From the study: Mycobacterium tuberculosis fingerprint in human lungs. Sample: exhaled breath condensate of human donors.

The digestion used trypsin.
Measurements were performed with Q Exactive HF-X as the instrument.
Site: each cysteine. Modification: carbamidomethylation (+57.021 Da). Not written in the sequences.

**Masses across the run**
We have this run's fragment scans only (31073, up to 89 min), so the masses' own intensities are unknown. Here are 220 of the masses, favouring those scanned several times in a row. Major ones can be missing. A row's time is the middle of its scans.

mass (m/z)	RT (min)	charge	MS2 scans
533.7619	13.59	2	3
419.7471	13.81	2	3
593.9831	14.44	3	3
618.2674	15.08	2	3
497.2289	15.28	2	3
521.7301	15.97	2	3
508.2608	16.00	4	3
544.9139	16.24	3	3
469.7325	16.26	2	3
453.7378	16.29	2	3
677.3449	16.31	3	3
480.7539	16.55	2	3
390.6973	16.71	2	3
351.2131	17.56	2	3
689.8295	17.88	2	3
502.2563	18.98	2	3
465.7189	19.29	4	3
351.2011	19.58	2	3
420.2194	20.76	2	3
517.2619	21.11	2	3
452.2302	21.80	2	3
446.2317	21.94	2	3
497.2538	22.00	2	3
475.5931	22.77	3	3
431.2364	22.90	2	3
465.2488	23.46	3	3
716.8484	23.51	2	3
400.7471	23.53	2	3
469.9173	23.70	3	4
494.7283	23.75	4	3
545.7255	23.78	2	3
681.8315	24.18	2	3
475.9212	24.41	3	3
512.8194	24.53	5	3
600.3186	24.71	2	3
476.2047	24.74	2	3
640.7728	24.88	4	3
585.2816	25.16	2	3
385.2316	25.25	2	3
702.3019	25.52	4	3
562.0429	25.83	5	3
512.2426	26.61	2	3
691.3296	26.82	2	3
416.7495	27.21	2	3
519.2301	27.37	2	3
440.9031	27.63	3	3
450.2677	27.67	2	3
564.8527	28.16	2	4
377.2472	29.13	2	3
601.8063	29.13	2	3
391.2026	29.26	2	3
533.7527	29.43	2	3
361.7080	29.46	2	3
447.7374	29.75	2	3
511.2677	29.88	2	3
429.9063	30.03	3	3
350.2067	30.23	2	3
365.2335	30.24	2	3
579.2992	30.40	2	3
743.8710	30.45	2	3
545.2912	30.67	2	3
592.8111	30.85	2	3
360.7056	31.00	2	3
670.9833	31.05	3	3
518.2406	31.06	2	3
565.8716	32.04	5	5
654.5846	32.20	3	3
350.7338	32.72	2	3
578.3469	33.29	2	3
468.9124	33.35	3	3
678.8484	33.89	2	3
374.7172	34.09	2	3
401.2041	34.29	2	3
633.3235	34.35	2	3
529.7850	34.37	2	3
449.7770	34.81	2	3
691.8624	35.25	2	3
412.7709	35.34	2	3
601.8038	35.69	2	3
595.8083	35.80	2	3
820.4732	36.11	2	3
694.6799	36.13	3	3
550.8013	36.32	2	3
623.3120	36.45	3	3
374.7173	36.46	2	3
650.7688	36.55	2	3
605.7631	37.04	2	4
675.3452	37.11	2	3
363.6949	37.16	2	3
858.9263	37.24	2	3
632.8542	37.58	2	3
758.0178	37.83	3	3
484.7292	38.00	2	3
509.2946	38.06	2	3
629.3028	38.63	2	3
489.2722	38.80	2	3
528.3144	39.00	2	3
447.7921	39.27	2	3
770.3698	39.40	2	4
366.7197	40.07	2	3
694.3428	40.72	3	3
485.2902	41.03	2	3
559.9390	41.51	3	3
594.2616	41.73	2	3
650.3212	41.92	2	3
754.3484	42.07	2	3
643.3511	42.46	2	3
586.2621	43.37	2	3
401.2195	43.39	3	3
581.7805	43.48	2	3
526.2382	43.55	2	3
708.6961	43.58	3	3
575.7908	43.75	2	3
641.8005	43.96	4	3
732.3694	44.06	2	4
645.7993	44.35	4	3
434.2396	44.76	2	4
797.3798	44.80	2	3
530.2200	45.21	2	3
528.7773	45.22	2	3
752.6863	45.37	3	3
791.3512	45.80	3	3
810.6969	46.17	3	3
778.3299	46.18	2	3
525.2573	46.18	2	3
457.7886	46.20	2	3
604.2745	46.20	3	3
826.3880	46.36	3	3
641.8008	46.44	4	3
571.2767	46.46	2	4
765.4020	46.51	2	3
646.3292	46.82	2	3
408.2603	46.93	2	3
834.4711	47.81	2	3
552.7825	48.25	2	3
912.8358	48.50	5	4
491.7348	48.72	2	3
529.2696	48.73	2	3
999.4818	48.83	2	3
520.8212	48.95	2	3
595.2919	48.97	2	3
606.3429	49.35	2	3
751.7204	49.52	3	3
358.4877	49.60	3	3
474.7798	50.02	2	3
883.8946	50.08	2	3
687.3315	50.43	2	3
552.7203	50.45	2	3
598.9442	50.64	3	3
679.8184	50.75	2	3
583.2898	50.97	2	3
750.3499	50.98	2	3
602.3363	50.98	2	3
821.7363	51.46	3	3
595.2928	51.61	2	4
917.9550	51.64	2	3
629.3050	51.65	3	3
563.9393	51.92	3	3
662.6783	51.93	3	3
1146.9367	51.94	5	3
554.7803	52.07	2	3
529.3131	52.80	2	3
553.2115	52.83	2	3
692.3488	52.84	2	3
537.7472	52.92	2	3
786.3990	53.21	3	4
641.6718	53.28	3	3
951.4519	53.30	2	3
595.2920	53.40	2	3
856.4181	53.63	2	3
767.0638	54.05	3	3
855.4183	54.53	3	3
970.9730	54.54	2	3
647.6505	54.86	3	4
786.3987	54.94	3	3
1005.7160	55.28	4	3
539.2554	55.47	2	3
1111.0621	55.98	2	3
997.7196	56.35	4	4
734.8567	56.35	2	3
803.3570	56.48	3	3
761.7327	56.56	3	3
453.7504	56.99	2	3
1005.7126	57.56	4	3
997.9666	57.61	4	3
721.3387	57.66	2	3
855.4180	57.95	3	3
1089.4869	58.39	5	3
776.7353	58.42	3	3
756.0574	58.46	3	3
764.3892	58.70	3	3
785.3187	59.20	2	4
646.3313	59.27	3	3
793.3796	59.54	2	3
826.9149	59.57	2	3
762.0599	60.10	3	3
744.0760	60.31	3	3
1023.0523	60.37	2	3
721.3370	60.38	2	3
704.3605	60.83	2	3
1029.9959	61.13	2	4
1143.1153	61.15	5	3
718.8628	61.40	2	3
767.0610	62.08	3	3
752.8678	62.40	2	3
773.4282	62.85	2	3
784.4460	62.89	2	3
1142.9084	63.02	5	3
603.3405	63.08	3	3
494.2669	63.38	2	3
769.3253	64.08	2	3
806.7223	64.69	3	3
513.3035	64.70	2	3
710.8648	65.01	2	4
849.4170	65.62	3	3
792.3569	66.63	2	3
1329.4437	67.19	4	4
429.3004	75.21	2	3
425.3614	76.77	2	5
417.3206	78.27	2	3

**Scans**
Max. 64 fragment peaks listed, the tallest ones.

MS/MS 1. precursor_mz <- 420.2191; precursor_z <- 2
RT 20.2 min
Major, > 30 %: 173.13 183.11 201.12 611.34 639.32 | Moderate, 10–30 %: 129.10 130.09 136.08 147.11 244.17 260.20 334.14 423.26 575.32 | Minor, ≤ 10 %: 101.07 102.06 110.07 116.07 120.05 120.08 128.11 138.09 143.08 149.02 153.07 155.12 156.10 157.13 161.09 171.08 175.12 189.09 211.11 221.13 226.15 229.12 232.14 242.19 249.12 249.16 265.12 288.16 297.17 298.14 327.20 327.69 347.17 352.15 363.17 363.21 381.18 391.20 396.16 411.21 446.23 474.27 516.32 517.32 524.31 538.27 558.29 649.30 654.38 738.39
First choice: TVTFM(ox)PK (very high, 99%)
Matched peaks: immonium F = 120.08; y1-18 = 129.10; y1-17 = 130.09; y1 = 147.11; a2 = 173.13; b2-18 = 183.11; b2 = 201.12; internal TF-28 = 221.13; y2-18 = 226.15; y2 = 244.17; internal TF = 249.12; y3-64 = 327.20; y3 = 391.20; internal TFM(ox) = 396.16; p-18^2 = 411.21; y4-64 = 474.27; y4 = 538.27; y5-64 = 575.32; y5 = 639.32; y6 = 738.39

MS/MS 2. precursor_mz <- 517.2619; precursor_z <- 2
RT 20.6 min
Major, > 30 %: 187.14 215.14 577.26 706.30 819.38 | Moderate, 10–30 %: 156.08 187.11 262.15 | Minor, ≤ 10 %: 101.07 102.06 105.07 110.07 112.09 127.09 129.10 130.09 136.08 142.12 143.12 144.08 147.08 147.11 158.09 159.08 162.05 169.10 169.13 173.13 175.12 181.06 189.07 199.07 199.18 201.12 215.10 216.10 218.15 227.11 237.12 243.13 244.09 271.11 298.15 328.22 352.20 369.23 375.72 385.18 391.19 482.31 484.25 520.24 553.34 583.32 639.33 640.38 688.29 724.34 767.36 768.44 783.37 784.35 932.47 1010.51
First choice: TLLEGEESR (very high, 99%)
Matched peaks: immonium E = 102.06; immonium R-17 = 112.09; y1-17 = 158.09; y1 = 175.12; a2 = 187.14; b2 = 215.14; internal LE = 243.13; y2 = 262.15; b3 = 328.22; y3 = 391.19; y4 = 520.24; y5 = 577.26; y6-18 = 688.29; y6 = 706.30; y7 = 819.38; y8 = 932.47

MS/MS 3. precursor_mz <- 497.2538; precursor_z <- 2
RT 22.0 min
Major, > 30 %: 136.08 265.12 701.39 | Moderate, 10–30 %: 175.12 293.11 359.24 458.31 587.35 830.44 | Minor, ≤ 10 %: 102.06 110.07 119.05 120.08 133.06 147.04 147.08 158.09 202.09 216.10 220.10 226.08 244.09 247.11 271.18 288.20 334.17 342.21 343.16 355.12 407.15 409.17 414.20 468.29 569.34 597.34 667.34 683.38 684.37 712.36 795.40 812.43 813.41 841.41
First choice: YENEVALR (very high, 99%)
Matched peaks: immonium E = 102.06; immonium Y = 136.08; y1-17 = 158.09; y1 = 175.12; internal EN-28 = 216.10; internal EN-18 = 226.08; internal EN = 244.09; a2 = 265.12; y2-17 = 271.18; y2 = 288.20; b2 = 293.11; y3-17 = 342.21; internal NEV = 343.16; y3 = 359.24; b3 = 407.15; internal NEVA = 414.20; y4 = 458.31; y5-18 = 569.34; y5 = 587.35; y6-18 = 683.38; y6-17 = 684.37; y6 = 701.39; y7-18 = 812.43; y7-17 = 813.41; y7 = 830.44

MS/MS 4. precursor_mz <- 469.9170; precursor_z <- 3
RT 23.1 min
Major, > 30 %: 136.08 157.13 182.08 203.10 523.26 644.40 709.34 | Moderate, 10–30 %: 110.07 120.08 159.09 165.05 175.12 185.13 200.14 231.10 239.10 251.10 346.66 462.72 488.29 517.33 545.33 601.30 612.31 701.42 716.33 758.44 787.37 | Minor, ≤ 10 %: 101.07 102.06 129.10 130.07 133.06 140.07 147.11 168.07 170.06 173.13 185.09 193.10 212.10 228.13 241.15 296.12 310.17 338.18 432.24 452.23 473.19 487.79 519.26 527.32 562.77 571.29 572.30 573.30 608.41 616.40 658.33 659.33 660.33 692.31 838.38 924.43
First choice: AIVSLHADGGPASGR (very high, 99%)
Matched peaks: immonium H = 110.07; a2 = 157.13; y1 = 175.12; b2 = 185.13; y10^2 = 462.72; y11^2 = 519.26; y12^2 = 562.77; y7 = 601.30; y13^2 = 612.31; y14-17^2 = 660.33; y8 = 716.33; y9 = 787.37; y10 = 924.43

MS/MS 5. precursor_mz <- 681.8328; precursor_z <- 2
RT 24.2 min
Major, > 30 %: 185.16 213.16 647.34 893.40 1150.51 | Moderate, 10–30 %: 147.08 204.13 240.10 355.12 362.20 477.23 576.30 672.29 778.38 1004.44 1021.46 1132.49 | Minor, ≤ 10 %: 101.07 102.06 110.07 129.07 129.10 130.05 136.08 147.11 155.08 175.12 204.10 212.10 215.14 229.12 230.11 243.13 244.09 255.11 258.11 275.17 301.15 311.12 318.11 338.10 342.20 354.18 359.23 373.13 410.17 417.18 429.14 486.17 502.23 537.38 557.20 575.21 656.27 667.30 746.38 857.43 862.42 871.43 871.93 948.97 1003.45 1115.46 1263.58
First choice: VIEQDMAVDSAGK (very high, 99%)
Matched peaks: immonium Q = 101.07; immonium E = 102.06; internal AG = 129.07; y1-18 = 129.10; y1 = 147.11; a2 = 185.16; y2 = 204.13; b2 = 213.16; internal IE-28 = 215.14; internal EQ-28 = 230.11; internal EQ-18 = 240.10; internal IE = 243.13; internal QD = 244.09; internal EQ = 258.11; y3 = 275.17; internal DMA = 318.11; b3 = 342.20; internal EQD-18 = 355.12; y4 = 362.20; internal EQD = 373.13; internal DMAV = 417.18; y5 = 477.23; y10-18^2 = 502.23; y6 = 576.30; y7 = 647.34; y8 = 778.38; y9 = 893.40; y10-18 = 1003.45; y10-17 = 1004.44; y10 = 1021.46; y11-18 = 1132.49; y11 = 1150.51; y12 = 1263.58

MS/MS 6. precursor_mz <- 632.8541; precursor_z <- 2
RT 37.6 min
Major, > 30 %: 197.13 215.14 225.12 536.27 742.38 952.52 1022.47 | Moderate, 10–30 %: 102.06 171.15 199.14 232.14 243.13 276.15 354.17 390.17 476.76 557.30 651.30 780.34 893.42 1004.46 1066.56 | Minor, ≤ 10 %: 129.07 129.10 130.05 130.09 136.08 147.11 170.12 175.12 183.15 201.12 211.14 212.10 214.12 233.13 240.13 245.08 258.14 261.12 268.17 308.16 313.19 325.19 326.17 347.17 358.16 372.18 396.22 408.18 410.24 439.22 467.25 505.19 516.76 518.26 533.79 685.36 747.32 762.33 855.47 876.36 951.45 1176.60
First choice: VVNPLGQPIDGR (very high, 99%)
Matched peaks: a2 = 171.15; y1 = 175.12; b2 = 199.14; y2 = 232.14; internal PLG = 268.17; b3 = 313.19; internal NPL = 325.19; internal PID = 326.17; y3 = 347.17; internal PLGQ = 396.22; b4 = 410.24; y9^2 = 476.76; y10^2 = 533.79; y5 = 557.30; y6 = 685.36; y7 = 742.38; y8 = 855.47; y9 = 952.52; y10 = 1066.56
Likely interfering peptide: EIELEDPYEK [z=2] - y1 = 147.11; b2 = 243.13; y2 = 276.15; b3 = 372.18; y3 = 439.22; y4 = 536.27; y5 = 651.30; y6 = 780.34; y7 = 893.42; y8 = 1022.47

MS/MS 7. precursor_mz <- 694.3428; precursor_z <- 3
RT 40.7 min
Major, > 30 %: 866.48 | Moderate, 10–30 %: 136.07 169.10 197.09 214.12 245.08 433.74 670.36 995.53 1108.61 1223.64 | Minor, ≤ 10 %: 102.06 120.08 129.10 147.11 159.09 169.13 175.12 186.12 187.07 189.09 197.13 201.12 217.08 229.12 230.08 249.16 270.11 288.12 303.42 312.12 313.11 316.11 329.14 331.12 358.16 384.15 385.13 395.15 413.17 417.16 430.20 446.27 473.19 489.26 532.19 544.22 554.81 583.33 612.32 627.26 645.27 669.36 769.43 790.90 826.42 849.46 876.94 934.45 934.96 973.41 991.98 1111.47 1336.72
First choice: VNDTADEIDLEPVSHSALR (very high, 99%)
Matched peaks: immonium E = 102.06; internal PV-28 = 169.13; y1 = 175.12; a2 = 186.12; internal AD = 187.07; internal DT-28 = 189.09; b2-17 = 197.09; internal PV = 197.13; internal ID-28 = 201.12; b2 = 214.12; internal DT = 217.08; internal ID = 229.12; internal ND = 230.08; internal DE = 245.08; internal DTA-18 = 270.11; internal DTA = 288.12; b3-17 = 312.12; internal NDT-18 = 313.11; internal ADE = 316.11; b3 = 329.14; internal NDT = 331.12; internal DEI = 358.16; b4-17 = 413.17; internal TADE = 417.16; b4 = 430.20; y8^2 = 433.74; y4 = 446.27; internal DEID = 473.19; y9-18^2 = 489.26; y10^2 = 554.81; y5 = 583.33; y11^2 = 612.32; y6 = 670.36; y7 = 769.43; y14^2 = 790.90; y15^2 = 826.42; y8-17 = 849.46; y8 = 866.48; y16^2 = 876.94; y17^2 = 934.45; y17^2 13C = 934.96; b9 = 973.41; y9 = 995.53; y10 = 1108.61; y11 = 1223.64; y12 = 1336.72

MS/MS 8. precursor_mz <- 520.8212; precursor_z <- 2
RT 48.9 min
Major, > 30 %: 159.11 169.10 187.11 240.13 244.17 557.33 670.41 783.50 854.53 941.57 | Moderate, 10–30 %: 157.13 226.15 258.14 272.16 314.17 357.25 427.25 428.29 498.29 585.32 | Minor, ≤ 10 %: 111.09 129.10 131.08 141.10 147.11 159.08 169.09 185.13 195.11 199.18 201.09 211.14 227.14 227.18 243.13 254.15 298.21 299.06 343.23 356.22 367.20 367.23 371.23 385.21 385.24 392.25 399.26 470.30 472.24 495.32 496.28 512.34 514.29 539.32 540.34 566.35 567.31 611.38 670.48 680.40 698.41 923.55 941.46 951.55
First choice: VSALLEALPK (very high, 99%)
Matched peaks: y1-18 = 129.10; internal SA-28 = 131.08; y1 = 147.11; internal AL-28 = 157.13; internal SA = 159.08; a2 = 159.11; b2-18 = 169.10; internal AL = 185.13; b2 = 187.11; internal LL-28 = 199.18; internal EA = 201.09; internal LP = 211.14; y2-18 = 226.15; y2-17 = 227.14; internal LL = 227.18; b3-18 = 240.13; internal LE = 243.13; y2 = 244.17; internal SAL-18 = 254.15; b3 = 258.14; internal SAL = 272.16; internal ALL = 298.21; internal LEA = 314.17; a4 = 343.23; internal LLE = 356.22; y3 = 357.25; b4 = 371.23; internal SALL = 385.24; y7^2 = 392.25; internal ALLE = 427.25; y4 = 428.29; y5-18 = 539.32; y5 = 557.33; y6 = 670.41; y7 = 783.50; y8 = 854.53; y9-18 = 923.55; y9 = 941.57

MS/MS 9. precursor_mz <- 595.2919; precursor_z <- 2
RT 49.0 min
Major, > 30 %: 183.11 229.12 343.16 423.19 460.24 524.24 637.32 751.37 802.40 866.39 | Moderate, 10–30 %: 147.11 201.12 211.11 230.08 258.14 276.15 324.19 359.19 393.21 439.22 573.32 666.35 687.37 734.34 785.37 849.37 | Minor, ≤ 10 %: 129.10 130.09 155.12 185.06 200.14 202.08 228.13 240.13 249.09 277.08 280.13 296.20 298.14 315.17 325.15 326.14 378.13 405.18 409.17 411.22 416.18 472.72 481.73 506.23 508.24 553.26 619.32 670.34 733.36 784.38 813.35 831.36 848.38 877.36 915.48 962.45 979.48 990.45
First choice: (pyro)-QVLDNLTM(ox)EK (very high, 99%)
Matched peaks: y1-18 = 129.10; y1-17 = 130.09; y1 = 147.11; a2 = 183.11; internal NL-28 = 200.14; internal LD-28 = 201.12; internal DN-28 = 202.08; b2 = 211.11; internal NL = 228.13; internal LD = 229.12; internal DN = 230.08; internal TM(ox) = 249.09; y2-18 = 258.14; y2 = 276.15; internal M(ox)E = 277.08; a3 = 296.20; b3 = 324.19; internal LDN = 343.16; y3-64 = 359.19; internal TM(ox)E = 378.13; y3-18 = 405.18; a4 = 411.22; y3 = 423.19; b4 = 439.22; y4-64 = 460.24; y8-17^2 = 481.73; y4-18 = 506.23; y4 = 524.24; b5 = 553.26; y5-64 = 573.32; y5-18 = 619.32; y5 = 637.32; b6 = 666.35; y6-64 = 687.37; y6-18 = 733.36; y6-17 = 734.34; y6 = 751.37; y7-64 = 802.40; y7-18 = 848.38; y7-17 = 849.37; y7 = 866.39; y8-64 = 915.48; y8-17 = 962.45; y8 = 979.48

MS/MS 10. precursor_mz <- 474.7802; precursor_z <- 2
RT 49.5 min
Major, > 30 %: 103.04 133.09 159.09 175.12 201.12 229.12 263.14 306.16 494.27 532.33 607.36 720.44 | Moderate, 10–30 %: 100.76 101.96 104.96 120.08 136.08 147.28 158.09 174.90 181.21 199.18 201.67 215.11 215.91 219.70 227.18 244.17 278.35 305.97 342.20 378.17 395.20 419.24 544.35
First choice: DLLIVYGR (very high, 99%)
Matched peaks: immonium Y = 136.08; y1-17 = 158.09; y1 = 175.12; internal LL-28 = 199.18; a2 = 201.12; y2-17 = 215.11; internal LL = 227.18; b2 = 229.12; internal VY = 263.14; b3 = 342.20; y3-17 = 378.17; y3 = 395.20; y4 = 494.27; y5 = 607.36; y6 = 720.44

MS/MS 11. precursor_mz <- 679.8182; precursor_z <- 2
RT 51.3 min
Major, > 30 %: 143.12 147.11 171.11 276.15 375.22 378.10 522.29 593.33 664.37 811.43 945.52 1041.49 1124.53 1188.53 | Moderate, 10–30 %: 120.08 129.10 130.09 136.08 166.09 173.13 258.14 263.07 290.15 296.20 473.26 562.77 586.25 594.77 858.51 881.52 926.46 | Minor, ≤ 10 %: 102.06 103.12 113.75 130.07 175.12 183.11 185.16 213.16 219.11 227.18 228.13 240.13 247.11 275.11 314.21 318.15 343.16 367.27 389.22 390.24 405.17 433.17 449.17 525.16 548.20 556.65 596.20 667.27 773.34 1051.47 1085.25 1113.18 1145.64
First choice: AVM(ox)DDFAAFVEK (very high, 99%)
Matched peaks: immonium E = 102.06; immonium F = 120.08; y1-18 = 129.10; y1-17 = 130.09; a2 = 143.12; y1 = 147.11; b2 = 171.11; internal FA = 219.11; internal VM(ox) = 247.11; y2-18 = 258.14; internal M(ox)D = 263.07; y2 = 276.15; a3 = 290.15; b3 = 318.15; y3 = 375.22; internal M(ox)DD = 378.10; internal AAFV = 389.22; internal DFAA = 405.17; b4 = 433.17; internal DDFA = 449.17; y4 = 522.29; internal M(ox)DDF = 525.16; b5 = 548.20; y10-64^2 = 562.77; y10-17^2 = 586.25; y5 = 593.33; y10^2 = 594.77; y6 = 664.37; y7 = 811.43; y8 = 926.46; y9 = 1041.49; y10-64 = 1124.53; y10 = 1188.53

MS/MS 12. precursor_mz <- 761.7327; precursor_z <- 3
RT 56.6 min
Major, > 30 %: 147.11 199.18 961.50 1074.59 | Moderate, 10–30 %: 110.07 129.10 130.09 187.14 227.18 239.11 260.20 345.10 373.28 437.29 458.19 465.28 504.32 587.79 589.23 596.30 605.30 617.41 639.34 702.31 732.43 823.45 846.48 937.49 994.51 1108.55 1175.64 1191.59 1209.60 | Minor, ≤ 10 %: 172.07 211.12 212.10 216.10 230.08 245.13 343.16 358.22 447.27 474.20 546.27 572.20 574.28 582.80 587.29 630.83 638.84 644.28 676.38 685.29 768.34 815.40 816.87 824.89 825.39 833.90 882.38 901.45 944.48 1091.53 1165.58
First choice: IITHPNFNGNTLDNDIMLIK (very high, 99%)
Matched peaks: immonium H = 110.07; y1-18 = 129.10; y1-17 = 130.09; y1 = 147.11; internal NG = 172.07; y3^2 = 187.14; a2 = 199.18; internal TH-28 = 211.12; internal PN = 212.10; internal NT = 216.10; b2 = 227.18; internal DN = 230.08; internal TH = 239.11; internal IM = 245.13; y2 = 260.20; internal LDN = 343.16; internal DND = 345.10; internal IML = 358.22; y3 = 373.28; a4 = 437.29; b4-18 = 447.27; internal LDND = 458.19; b4 = 465.28; internal NDIM = 474.20; y4 = 504.32; b10-17^2 = 546.27; b11-18^2 = 596.30; b11^2 = 605.30; y5 = 617.41; internal PNFNGN = 644.28; b6 = 676.38; y6 = 732.43; b7 = 823.45; b15-18^2 = 824.89; b15-17^2 = 825.39; b15^2 = 833.90; y7 = 846.48; y16-17^2 = 901.45; b8 = 937.49; y8-17 = 944.48; y8 = 961.50; b9 = 994.51; y9 = 1074.59; b10-17 = 1091.53; b10 = 1108.55; y10 = 1175.64; b11-18 = 1191.59; b11 = 1209.60

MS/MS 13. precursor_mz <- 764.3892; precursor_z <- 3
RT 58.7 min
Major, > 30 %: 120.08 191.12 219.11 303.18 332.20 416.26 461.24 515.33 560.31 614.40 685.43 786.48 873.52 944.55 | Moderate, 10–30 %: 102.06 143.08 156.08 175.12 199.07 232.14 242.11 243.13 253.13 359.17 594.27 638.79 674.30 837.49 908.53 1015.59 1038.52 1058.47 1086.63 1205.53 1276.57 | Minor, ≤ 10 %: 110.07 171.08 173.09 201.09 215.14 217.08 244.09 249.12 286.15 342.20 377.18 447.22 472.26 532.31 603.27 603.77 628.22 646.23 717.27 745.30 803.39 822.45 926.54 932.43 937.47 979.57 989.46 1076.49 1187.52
First choice: AFLEVNEEGSEAAASTAVVIAGR (very high, 99%)
Matched peaks: immonium E = 102.06; immonium F = 120.08; internal AA = 143.08; internal TA = 173.09; y1 = 175.12; a2 = 191.12; internal SE-18 = 199.07; internal EA = 201.09; internal LE-28 = 215.14; internal SE = 217.08; b2 = 219.11; y2 = 232.14; internal LE = 243.13; internal NE = 244.09; y3-17 = 286.15; y3 = 303.18; b3 = 332.20; internal LEV = 342.20; y4 = 416.26; b4 = 461.24; y5 = 515.33; a5 = 532.31; b5 = 560.31; y6 = 614.40; y7 = 685.43; y8 = 786.48; b7 = 803.39; y9 = 873.52; y10-18 = 926.54; b8 = 932.43; y10 = 944.55; b9 = 989.46; y11 = 1015.59; b10-18 = 1058.47; b10 = 1076.49; y12 = 1086.63; b11-18 = 1187.52; b11 = 1205.53; b12 = 1276.57

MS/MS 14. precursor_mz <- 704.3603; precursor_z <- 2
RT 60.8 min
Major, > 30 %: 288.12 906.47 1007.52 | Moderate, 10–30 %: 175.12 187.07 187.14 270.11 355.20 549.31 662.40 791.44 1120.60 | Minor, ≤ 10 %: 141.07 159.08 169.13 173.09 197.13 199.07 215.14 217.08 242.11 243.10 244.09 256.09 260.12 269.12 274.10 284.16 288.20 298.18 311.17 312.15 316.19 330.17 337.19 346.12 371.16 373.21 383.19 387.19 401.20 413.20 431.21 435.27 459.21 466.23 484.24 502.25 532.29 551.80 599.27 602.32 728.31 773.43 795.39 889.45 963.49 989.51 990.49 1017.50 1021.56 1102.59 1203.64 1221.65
First choice: ADTLTDEINFLR (very high, 99%)
Matched peaks: a2 = 159.08; y1 = 175.12; b2 = 187.07; internal TL-28 = 187.14; internal TL-18 = 197.13; internal DT-18 = 199.07; internal TL = 215.14; internal DT = 217.08; a3 = 260.12; b3-18 = 270.11; b3 = 288.12; y2 = 288.20; internal TLT-18 = 298.18; internal DTL-18 = 312.15; internal TLT = 316.19; internal DTL = 330.17; internal TDE = 346.12; a4 = 373.21; b4-18 = 383.19; b4 = 401.20; internal DTLT = 431.21; y3 = 435.27; internal LTDE = 459.21; b5-18 = 484.24; b5 = 502.25; y4-17 = 532.29; y4 = 549.31; y9-18^2 = 551.80; b6-18 = 599.27; y10-18^2 = 602.32; y5 = 662.40; b7-18 = 728.31; y6-18 = 773.43; y6 = 791.44; y7-17 = 889.45; y7 = 906.47; y8-18 = 989.51; y8-17 = 990.49; y8 = 1007.52; y9-18 = 1102.59; y9 = 1120.60; y10-18 = 1203.64; y10 = 1221.65

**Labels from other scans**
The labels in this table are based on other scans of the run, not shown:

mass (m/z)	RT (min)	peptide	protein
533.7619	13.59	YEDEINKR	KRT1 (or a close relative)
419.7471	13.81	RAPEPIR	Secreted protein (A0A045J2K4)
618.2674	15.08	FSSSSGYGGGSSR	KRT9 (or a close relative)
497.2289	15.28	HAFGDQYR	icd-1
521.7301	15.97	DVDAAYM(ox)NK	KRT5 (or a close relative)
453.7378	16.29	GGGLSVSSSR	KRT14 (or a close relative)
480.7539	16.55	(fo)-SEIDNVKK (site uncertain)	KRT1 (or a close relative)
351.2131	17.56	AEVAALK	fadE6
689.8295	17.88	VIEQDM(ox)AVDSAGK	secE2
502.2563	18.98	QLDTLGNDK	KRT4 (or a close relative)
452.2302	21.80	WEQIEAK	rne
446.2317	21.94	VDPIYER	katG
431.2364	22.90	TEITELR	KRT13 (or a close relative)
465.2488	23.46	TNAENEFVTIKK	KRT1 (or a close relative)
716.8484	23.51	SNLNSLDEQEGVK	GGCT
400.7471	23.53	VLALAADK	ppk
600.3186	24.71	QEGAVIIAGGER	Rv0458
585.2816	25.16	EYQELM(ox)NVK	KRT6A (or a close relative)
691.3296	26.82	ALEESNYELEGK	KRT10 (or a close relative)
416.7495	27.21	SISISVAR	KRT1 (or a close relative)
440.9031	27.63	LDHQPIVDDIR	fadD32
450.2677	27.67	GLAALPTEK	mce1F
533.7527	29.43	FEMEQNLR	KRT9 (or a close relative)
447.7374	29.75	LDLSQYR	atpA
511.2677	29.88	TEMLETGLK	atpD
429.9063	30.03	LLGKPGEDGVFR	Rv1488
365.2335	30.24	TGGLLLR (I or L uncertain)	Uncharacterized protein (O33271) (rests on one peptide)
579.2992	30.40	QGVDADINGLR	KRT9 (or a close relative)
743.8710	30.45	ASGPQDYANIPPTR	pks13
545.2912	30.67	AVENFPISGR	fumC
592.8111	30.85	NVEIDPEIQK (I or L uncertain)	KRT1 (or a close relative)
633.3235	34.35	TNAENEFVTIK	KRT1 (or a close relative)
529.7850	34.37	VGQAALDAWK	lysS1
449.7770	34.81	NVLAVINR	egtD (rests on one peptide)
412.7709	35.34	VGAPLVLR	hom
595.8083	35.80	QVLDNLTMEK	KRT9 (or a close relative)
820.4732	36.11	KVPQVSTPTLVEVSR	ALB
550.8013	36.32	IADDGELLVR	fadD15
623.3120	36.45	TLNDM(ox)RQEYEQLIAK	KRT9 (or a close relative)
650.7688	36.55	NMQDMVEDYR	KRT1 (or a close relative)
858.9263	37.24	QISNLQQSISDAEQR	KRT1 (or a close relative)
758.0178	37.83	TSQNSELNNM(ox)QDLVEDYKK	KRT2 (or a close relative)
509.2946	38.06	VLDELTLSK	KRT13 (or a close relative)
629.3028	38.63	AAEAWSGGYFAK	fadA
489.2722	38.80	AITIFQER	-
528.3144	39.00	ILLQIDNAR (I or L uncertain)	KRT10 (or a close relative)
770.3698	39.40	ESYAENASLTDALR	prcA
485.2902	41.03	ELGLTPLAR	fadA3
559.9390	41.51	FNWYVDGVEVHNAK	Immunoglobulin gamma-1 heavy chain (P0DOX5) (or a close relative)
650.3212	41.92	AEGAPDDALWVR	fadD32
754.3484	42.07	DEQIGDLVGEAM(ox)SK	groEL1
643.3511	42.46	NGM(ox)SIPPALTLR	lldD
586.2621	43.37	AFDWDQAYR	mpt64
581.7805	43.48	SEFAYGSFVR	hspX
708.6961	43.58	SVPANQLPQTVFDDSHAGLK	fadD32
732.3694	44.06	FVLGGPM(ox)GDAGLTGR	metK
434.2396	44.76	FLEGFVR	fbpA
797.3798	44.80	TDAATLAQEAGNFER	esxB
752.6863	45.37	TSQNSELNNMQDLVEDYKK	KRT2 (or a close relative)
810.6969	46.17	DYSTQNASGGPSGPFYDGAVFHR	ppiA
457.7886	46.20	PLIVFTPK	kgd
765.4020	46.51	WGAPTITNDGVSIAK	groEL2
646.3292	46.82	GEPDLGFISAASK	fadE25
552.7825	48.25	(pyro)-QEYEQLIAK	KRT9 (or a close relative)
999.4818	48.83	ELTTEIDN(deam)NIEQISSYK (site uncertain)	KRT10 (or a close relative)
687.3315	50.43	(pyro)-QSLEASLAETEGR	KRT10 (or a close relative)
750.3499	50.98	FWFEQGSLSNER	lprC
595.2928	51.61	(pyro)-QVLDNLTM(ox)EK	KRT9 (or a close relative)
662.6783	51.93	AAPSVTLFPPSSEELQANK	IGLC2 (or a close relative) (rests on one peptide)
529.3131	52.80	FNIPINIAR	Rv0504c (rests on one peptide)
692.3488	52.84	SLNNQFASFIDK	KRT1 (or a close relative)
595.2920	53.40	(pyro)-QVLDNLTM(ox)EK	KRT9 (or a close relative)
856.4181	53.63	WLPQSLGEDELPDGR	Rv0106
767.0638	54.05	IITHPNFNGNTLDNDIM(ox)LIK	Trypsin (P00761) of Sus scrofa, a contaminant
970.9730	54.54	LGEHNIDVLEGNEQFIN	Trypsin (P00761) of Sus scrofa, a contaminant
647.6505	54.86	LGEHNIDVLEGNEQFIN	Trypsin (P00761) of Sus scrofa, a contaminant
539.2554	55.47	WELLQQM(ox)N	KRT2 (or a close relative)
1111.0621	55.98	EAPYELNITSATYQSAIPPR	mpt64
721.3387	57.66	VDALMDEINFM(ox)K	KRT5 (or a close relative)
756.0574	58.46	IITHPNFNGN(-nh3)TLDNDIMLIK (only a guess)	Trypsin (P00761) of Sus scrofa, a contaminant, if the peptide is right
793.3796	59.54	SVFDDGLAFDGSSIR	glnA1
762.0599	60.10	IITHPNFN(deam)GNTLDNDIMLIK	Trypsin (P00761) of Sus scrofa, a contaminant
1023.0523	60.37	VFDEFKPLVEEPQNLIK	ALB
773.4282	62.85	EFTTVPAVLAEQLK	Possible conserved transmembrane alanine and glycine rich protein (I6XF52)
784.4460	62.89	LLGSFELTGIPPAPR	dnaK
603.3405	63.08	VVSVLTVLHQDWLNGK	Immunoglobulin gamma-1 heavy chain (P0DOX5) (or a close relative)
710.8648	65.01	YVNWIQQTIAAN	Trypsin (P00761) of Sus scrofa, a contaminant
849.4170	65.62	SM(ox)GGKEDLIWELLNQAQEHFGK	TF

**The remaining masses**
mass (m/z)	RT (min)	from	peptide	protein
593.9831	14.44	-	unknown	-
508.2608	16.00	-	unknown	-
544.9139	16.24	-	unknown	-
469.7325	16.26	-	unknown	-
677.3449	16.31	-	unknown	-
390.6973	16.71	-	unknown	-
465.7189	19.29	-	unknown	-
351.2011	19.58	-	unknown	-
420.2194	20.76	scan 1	TVTFM(ox)PK	glnA1
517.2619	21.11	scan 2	TLLEGEESR	KRT1 (or a close relative)
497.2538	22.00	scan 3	YENEVALR	KRT10 (or a close relative)
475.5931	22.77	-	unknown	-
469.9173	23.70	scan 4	AIVSLHADGGPASGR	Rv3717
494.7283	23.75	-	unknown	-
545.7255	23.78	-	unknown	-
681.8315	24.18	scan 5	VIEQDMAVDSAGK	secE2
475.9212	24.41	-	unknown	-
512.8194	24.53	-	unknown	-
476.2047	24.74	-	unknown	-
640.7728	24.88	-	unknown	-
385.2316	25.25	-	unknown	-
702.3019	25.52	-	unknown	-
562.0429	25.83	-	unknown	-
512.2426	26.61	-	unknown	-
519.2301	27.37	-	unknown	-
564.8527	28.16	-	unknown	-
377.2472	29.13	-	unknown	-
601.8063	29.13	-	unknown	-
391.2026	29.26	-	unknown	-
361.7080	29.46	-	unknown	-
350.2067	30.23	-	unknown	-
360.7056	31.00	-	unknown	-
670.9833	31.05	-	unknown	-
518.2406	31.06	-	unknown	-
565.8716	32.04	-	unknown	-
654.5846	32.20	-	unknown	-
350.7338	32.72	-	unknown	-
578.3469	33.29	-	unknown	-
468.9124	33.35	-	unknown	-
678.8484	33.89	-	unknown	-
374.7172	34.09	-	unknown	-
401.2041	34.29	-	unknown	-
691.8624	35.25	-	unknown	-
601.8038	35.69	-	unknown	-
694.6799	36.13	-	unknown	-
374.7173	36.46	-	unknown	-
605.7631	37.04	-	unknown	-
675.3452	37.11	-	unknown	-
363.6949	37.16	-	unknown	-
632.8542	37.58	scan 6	VVNPLGQPIDGR	atpA
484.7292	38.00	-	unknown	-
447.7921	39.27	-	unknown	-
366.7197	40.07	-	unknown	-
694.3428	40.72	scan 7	VNDTADEIDLEPVSHSALR	eccC3
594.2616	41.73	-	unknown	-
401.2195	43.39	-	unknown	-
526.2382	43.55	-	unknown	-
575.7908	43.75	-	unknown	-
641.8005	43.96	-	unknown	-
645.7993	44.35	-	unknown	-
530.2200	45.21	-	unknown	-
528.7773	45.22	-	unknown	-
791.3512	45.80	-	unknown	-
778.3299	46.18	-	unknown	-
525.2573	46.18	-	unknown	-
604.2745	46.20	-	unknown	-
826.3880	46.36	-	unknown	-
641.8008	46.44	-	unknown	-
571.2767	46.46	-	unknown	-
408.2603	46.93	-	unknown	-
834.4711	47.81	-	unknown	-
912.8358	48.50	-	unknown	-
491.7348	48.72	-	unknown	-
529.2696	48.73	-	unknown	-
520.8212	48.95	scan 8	VSALLEALPK	mihF
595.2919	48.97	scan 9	(pyro)-QVLDNLTM(ox)EK	KRT9 (or a close relative)
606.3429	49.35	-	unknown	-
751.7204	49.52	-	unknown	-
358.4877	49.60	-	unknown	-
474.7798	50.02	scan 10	DLLIVYGR	fadD28 (or a close relative)
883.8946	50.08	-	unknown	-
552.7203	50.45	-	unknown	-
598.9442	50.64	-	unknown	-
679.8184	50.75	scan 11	AVM(ox)DDFAAFVEK	ALB
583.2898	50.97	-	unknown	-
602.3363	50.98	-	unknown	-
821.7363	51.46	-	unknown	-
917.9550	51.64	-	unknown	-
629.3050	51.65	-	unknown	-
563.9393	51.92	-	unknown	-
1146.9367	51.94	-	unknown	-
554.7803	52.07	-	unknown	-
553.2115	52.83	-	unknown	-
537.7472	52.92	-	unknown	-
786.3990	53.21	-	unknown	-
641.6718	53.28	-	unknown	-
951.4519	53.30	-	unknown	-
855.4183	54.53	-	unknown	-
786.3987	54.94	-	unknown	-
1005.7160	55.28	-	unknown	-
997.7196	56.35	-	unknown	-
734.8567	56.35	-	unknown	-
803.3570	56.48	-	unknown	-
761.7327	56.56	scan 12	IITHPNFNGNTLDNDIMLIK	Trypsin (P00761) of Sus scrofa, a contaminant
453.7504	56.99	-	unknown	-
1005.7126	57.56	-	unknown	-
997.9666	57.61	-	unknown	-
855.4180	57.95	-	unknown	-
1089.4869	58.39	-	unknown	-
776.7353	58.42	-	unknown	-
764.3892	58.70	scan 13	AFLEVNEEGSEAAASTAVVIAGR	SERPINC1
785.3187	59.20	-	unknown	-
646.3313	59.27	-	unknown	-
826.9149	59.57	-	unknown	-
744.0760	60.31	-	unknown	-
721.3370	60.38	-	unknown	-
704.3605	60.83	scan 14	ADTLTDEINFLR	KRT6A (or a close relative)
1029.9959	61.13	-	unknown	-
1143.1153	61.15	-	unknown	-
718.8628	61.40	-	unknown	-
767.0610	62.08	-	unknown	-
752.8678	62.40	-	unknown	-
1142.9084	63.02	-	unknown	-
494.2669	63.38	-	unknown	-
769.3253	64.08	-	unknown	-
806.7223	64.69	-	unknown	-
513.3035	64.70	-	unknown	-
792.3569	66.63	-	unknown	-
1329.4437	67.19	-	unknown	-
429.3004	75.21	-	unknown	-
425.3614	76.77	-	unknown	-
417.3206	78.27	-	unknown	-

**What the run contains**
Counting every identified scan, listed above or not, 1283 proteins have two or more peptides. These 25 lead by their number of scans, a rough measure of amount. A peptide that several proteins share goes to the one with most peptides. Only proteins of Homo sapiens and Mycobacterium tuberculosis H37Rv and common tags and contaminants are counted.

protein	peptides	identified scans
Albumin (ALB, P02768, Homo sapiens)	61	482
Keratin, type II cytoskeletal 1 (KRT1, P04264, Homo sapiens)	81	301
Trypsin (P00761, Sus scrofa), a common contaminant	33	211
Keratin, type I cytoskeletal 9 (KRT9, P35527, Homo sapiens)	47	193
Keratin, type I cytoskeletal 10 (KRT10, P13645, Homo sapiens)	56	185
Keratin, type II cytoskeletal 2 epidermal (KRT2, P35908, Homo sapiens)	52	145
ESX-3 secretion system protein EccC3 (eccC3, P9WNA9, Mycobacterium tuberculosis)	55	92
Chaperonin GroEL 2 (groEL2, P9WPE7, Mycobacterium tuberculosis)	42	90
Catalase-peroxidase (katG, P9WIE5, Mycobacterium tuberculosis)	37	84
Desmoplakin (DSP, P15924, Homo sapiens)	66	82
Probable fatty acid synthase Fas (Fatty acid synthetase) (fas, P95029, Mycobacterium tuberculosis)	67	81
Polyketide synthase Pks13 (pks13, I6X8D2, Mycobacterium tuberculosis)	48	79
Keratin, type II cytoskeletal 5 (KRT5, P13647, Homo sapiens)	31	74
DNA-directed RNA polymerase subunit beta' (rpoC, P9WGY7, Mycobacterium tuberculosis)	45	67
Elongation factor Tu (tuf, P9WNN1, Mycobacterium tuberculosis)	26	63
Probable multifunctional mycocerosic acid synthase membrane-associated Mas (mas, I6Y231, Mycobacterium tuberculosis)	45	60
Keratin, type I cytoskeletal 16 (KRT16, P08779, Homo sapiens)	34	60
Long-chain-fatty-acid--AMP ligase FadD32 (fadD32, O53580, Mycobacterium tuberculosis)	28	56
Alanine and proline-rich secreted protein Apa (apa, P9WIR7, Mycobacterium tuberculosis)	13	52
NAD-specific glutamate dehydrogenase (gdh, O53203, Mycobacterium tuberculosis)	41	48
Glutamine synthetase (glnA1, P9WN39, Mycobacterium tuberculosis)	28	48
ESX-3 secretion system protein EccA3 (eccA3, P9WPI3, Mycobacterium tuberculosis)	29	47
Probable fatty oxidation protein FadB (fadB, O53872, Mycobacterium tuberculosis)	27	46
Co-chaperonin GroES (groES, P9WPE5, Mycobacterium tuberculosis)	15	45
ESAT-6-like protein EsxB (esxB, P9WNK5, Mycobacterium tuberculosis)	8	45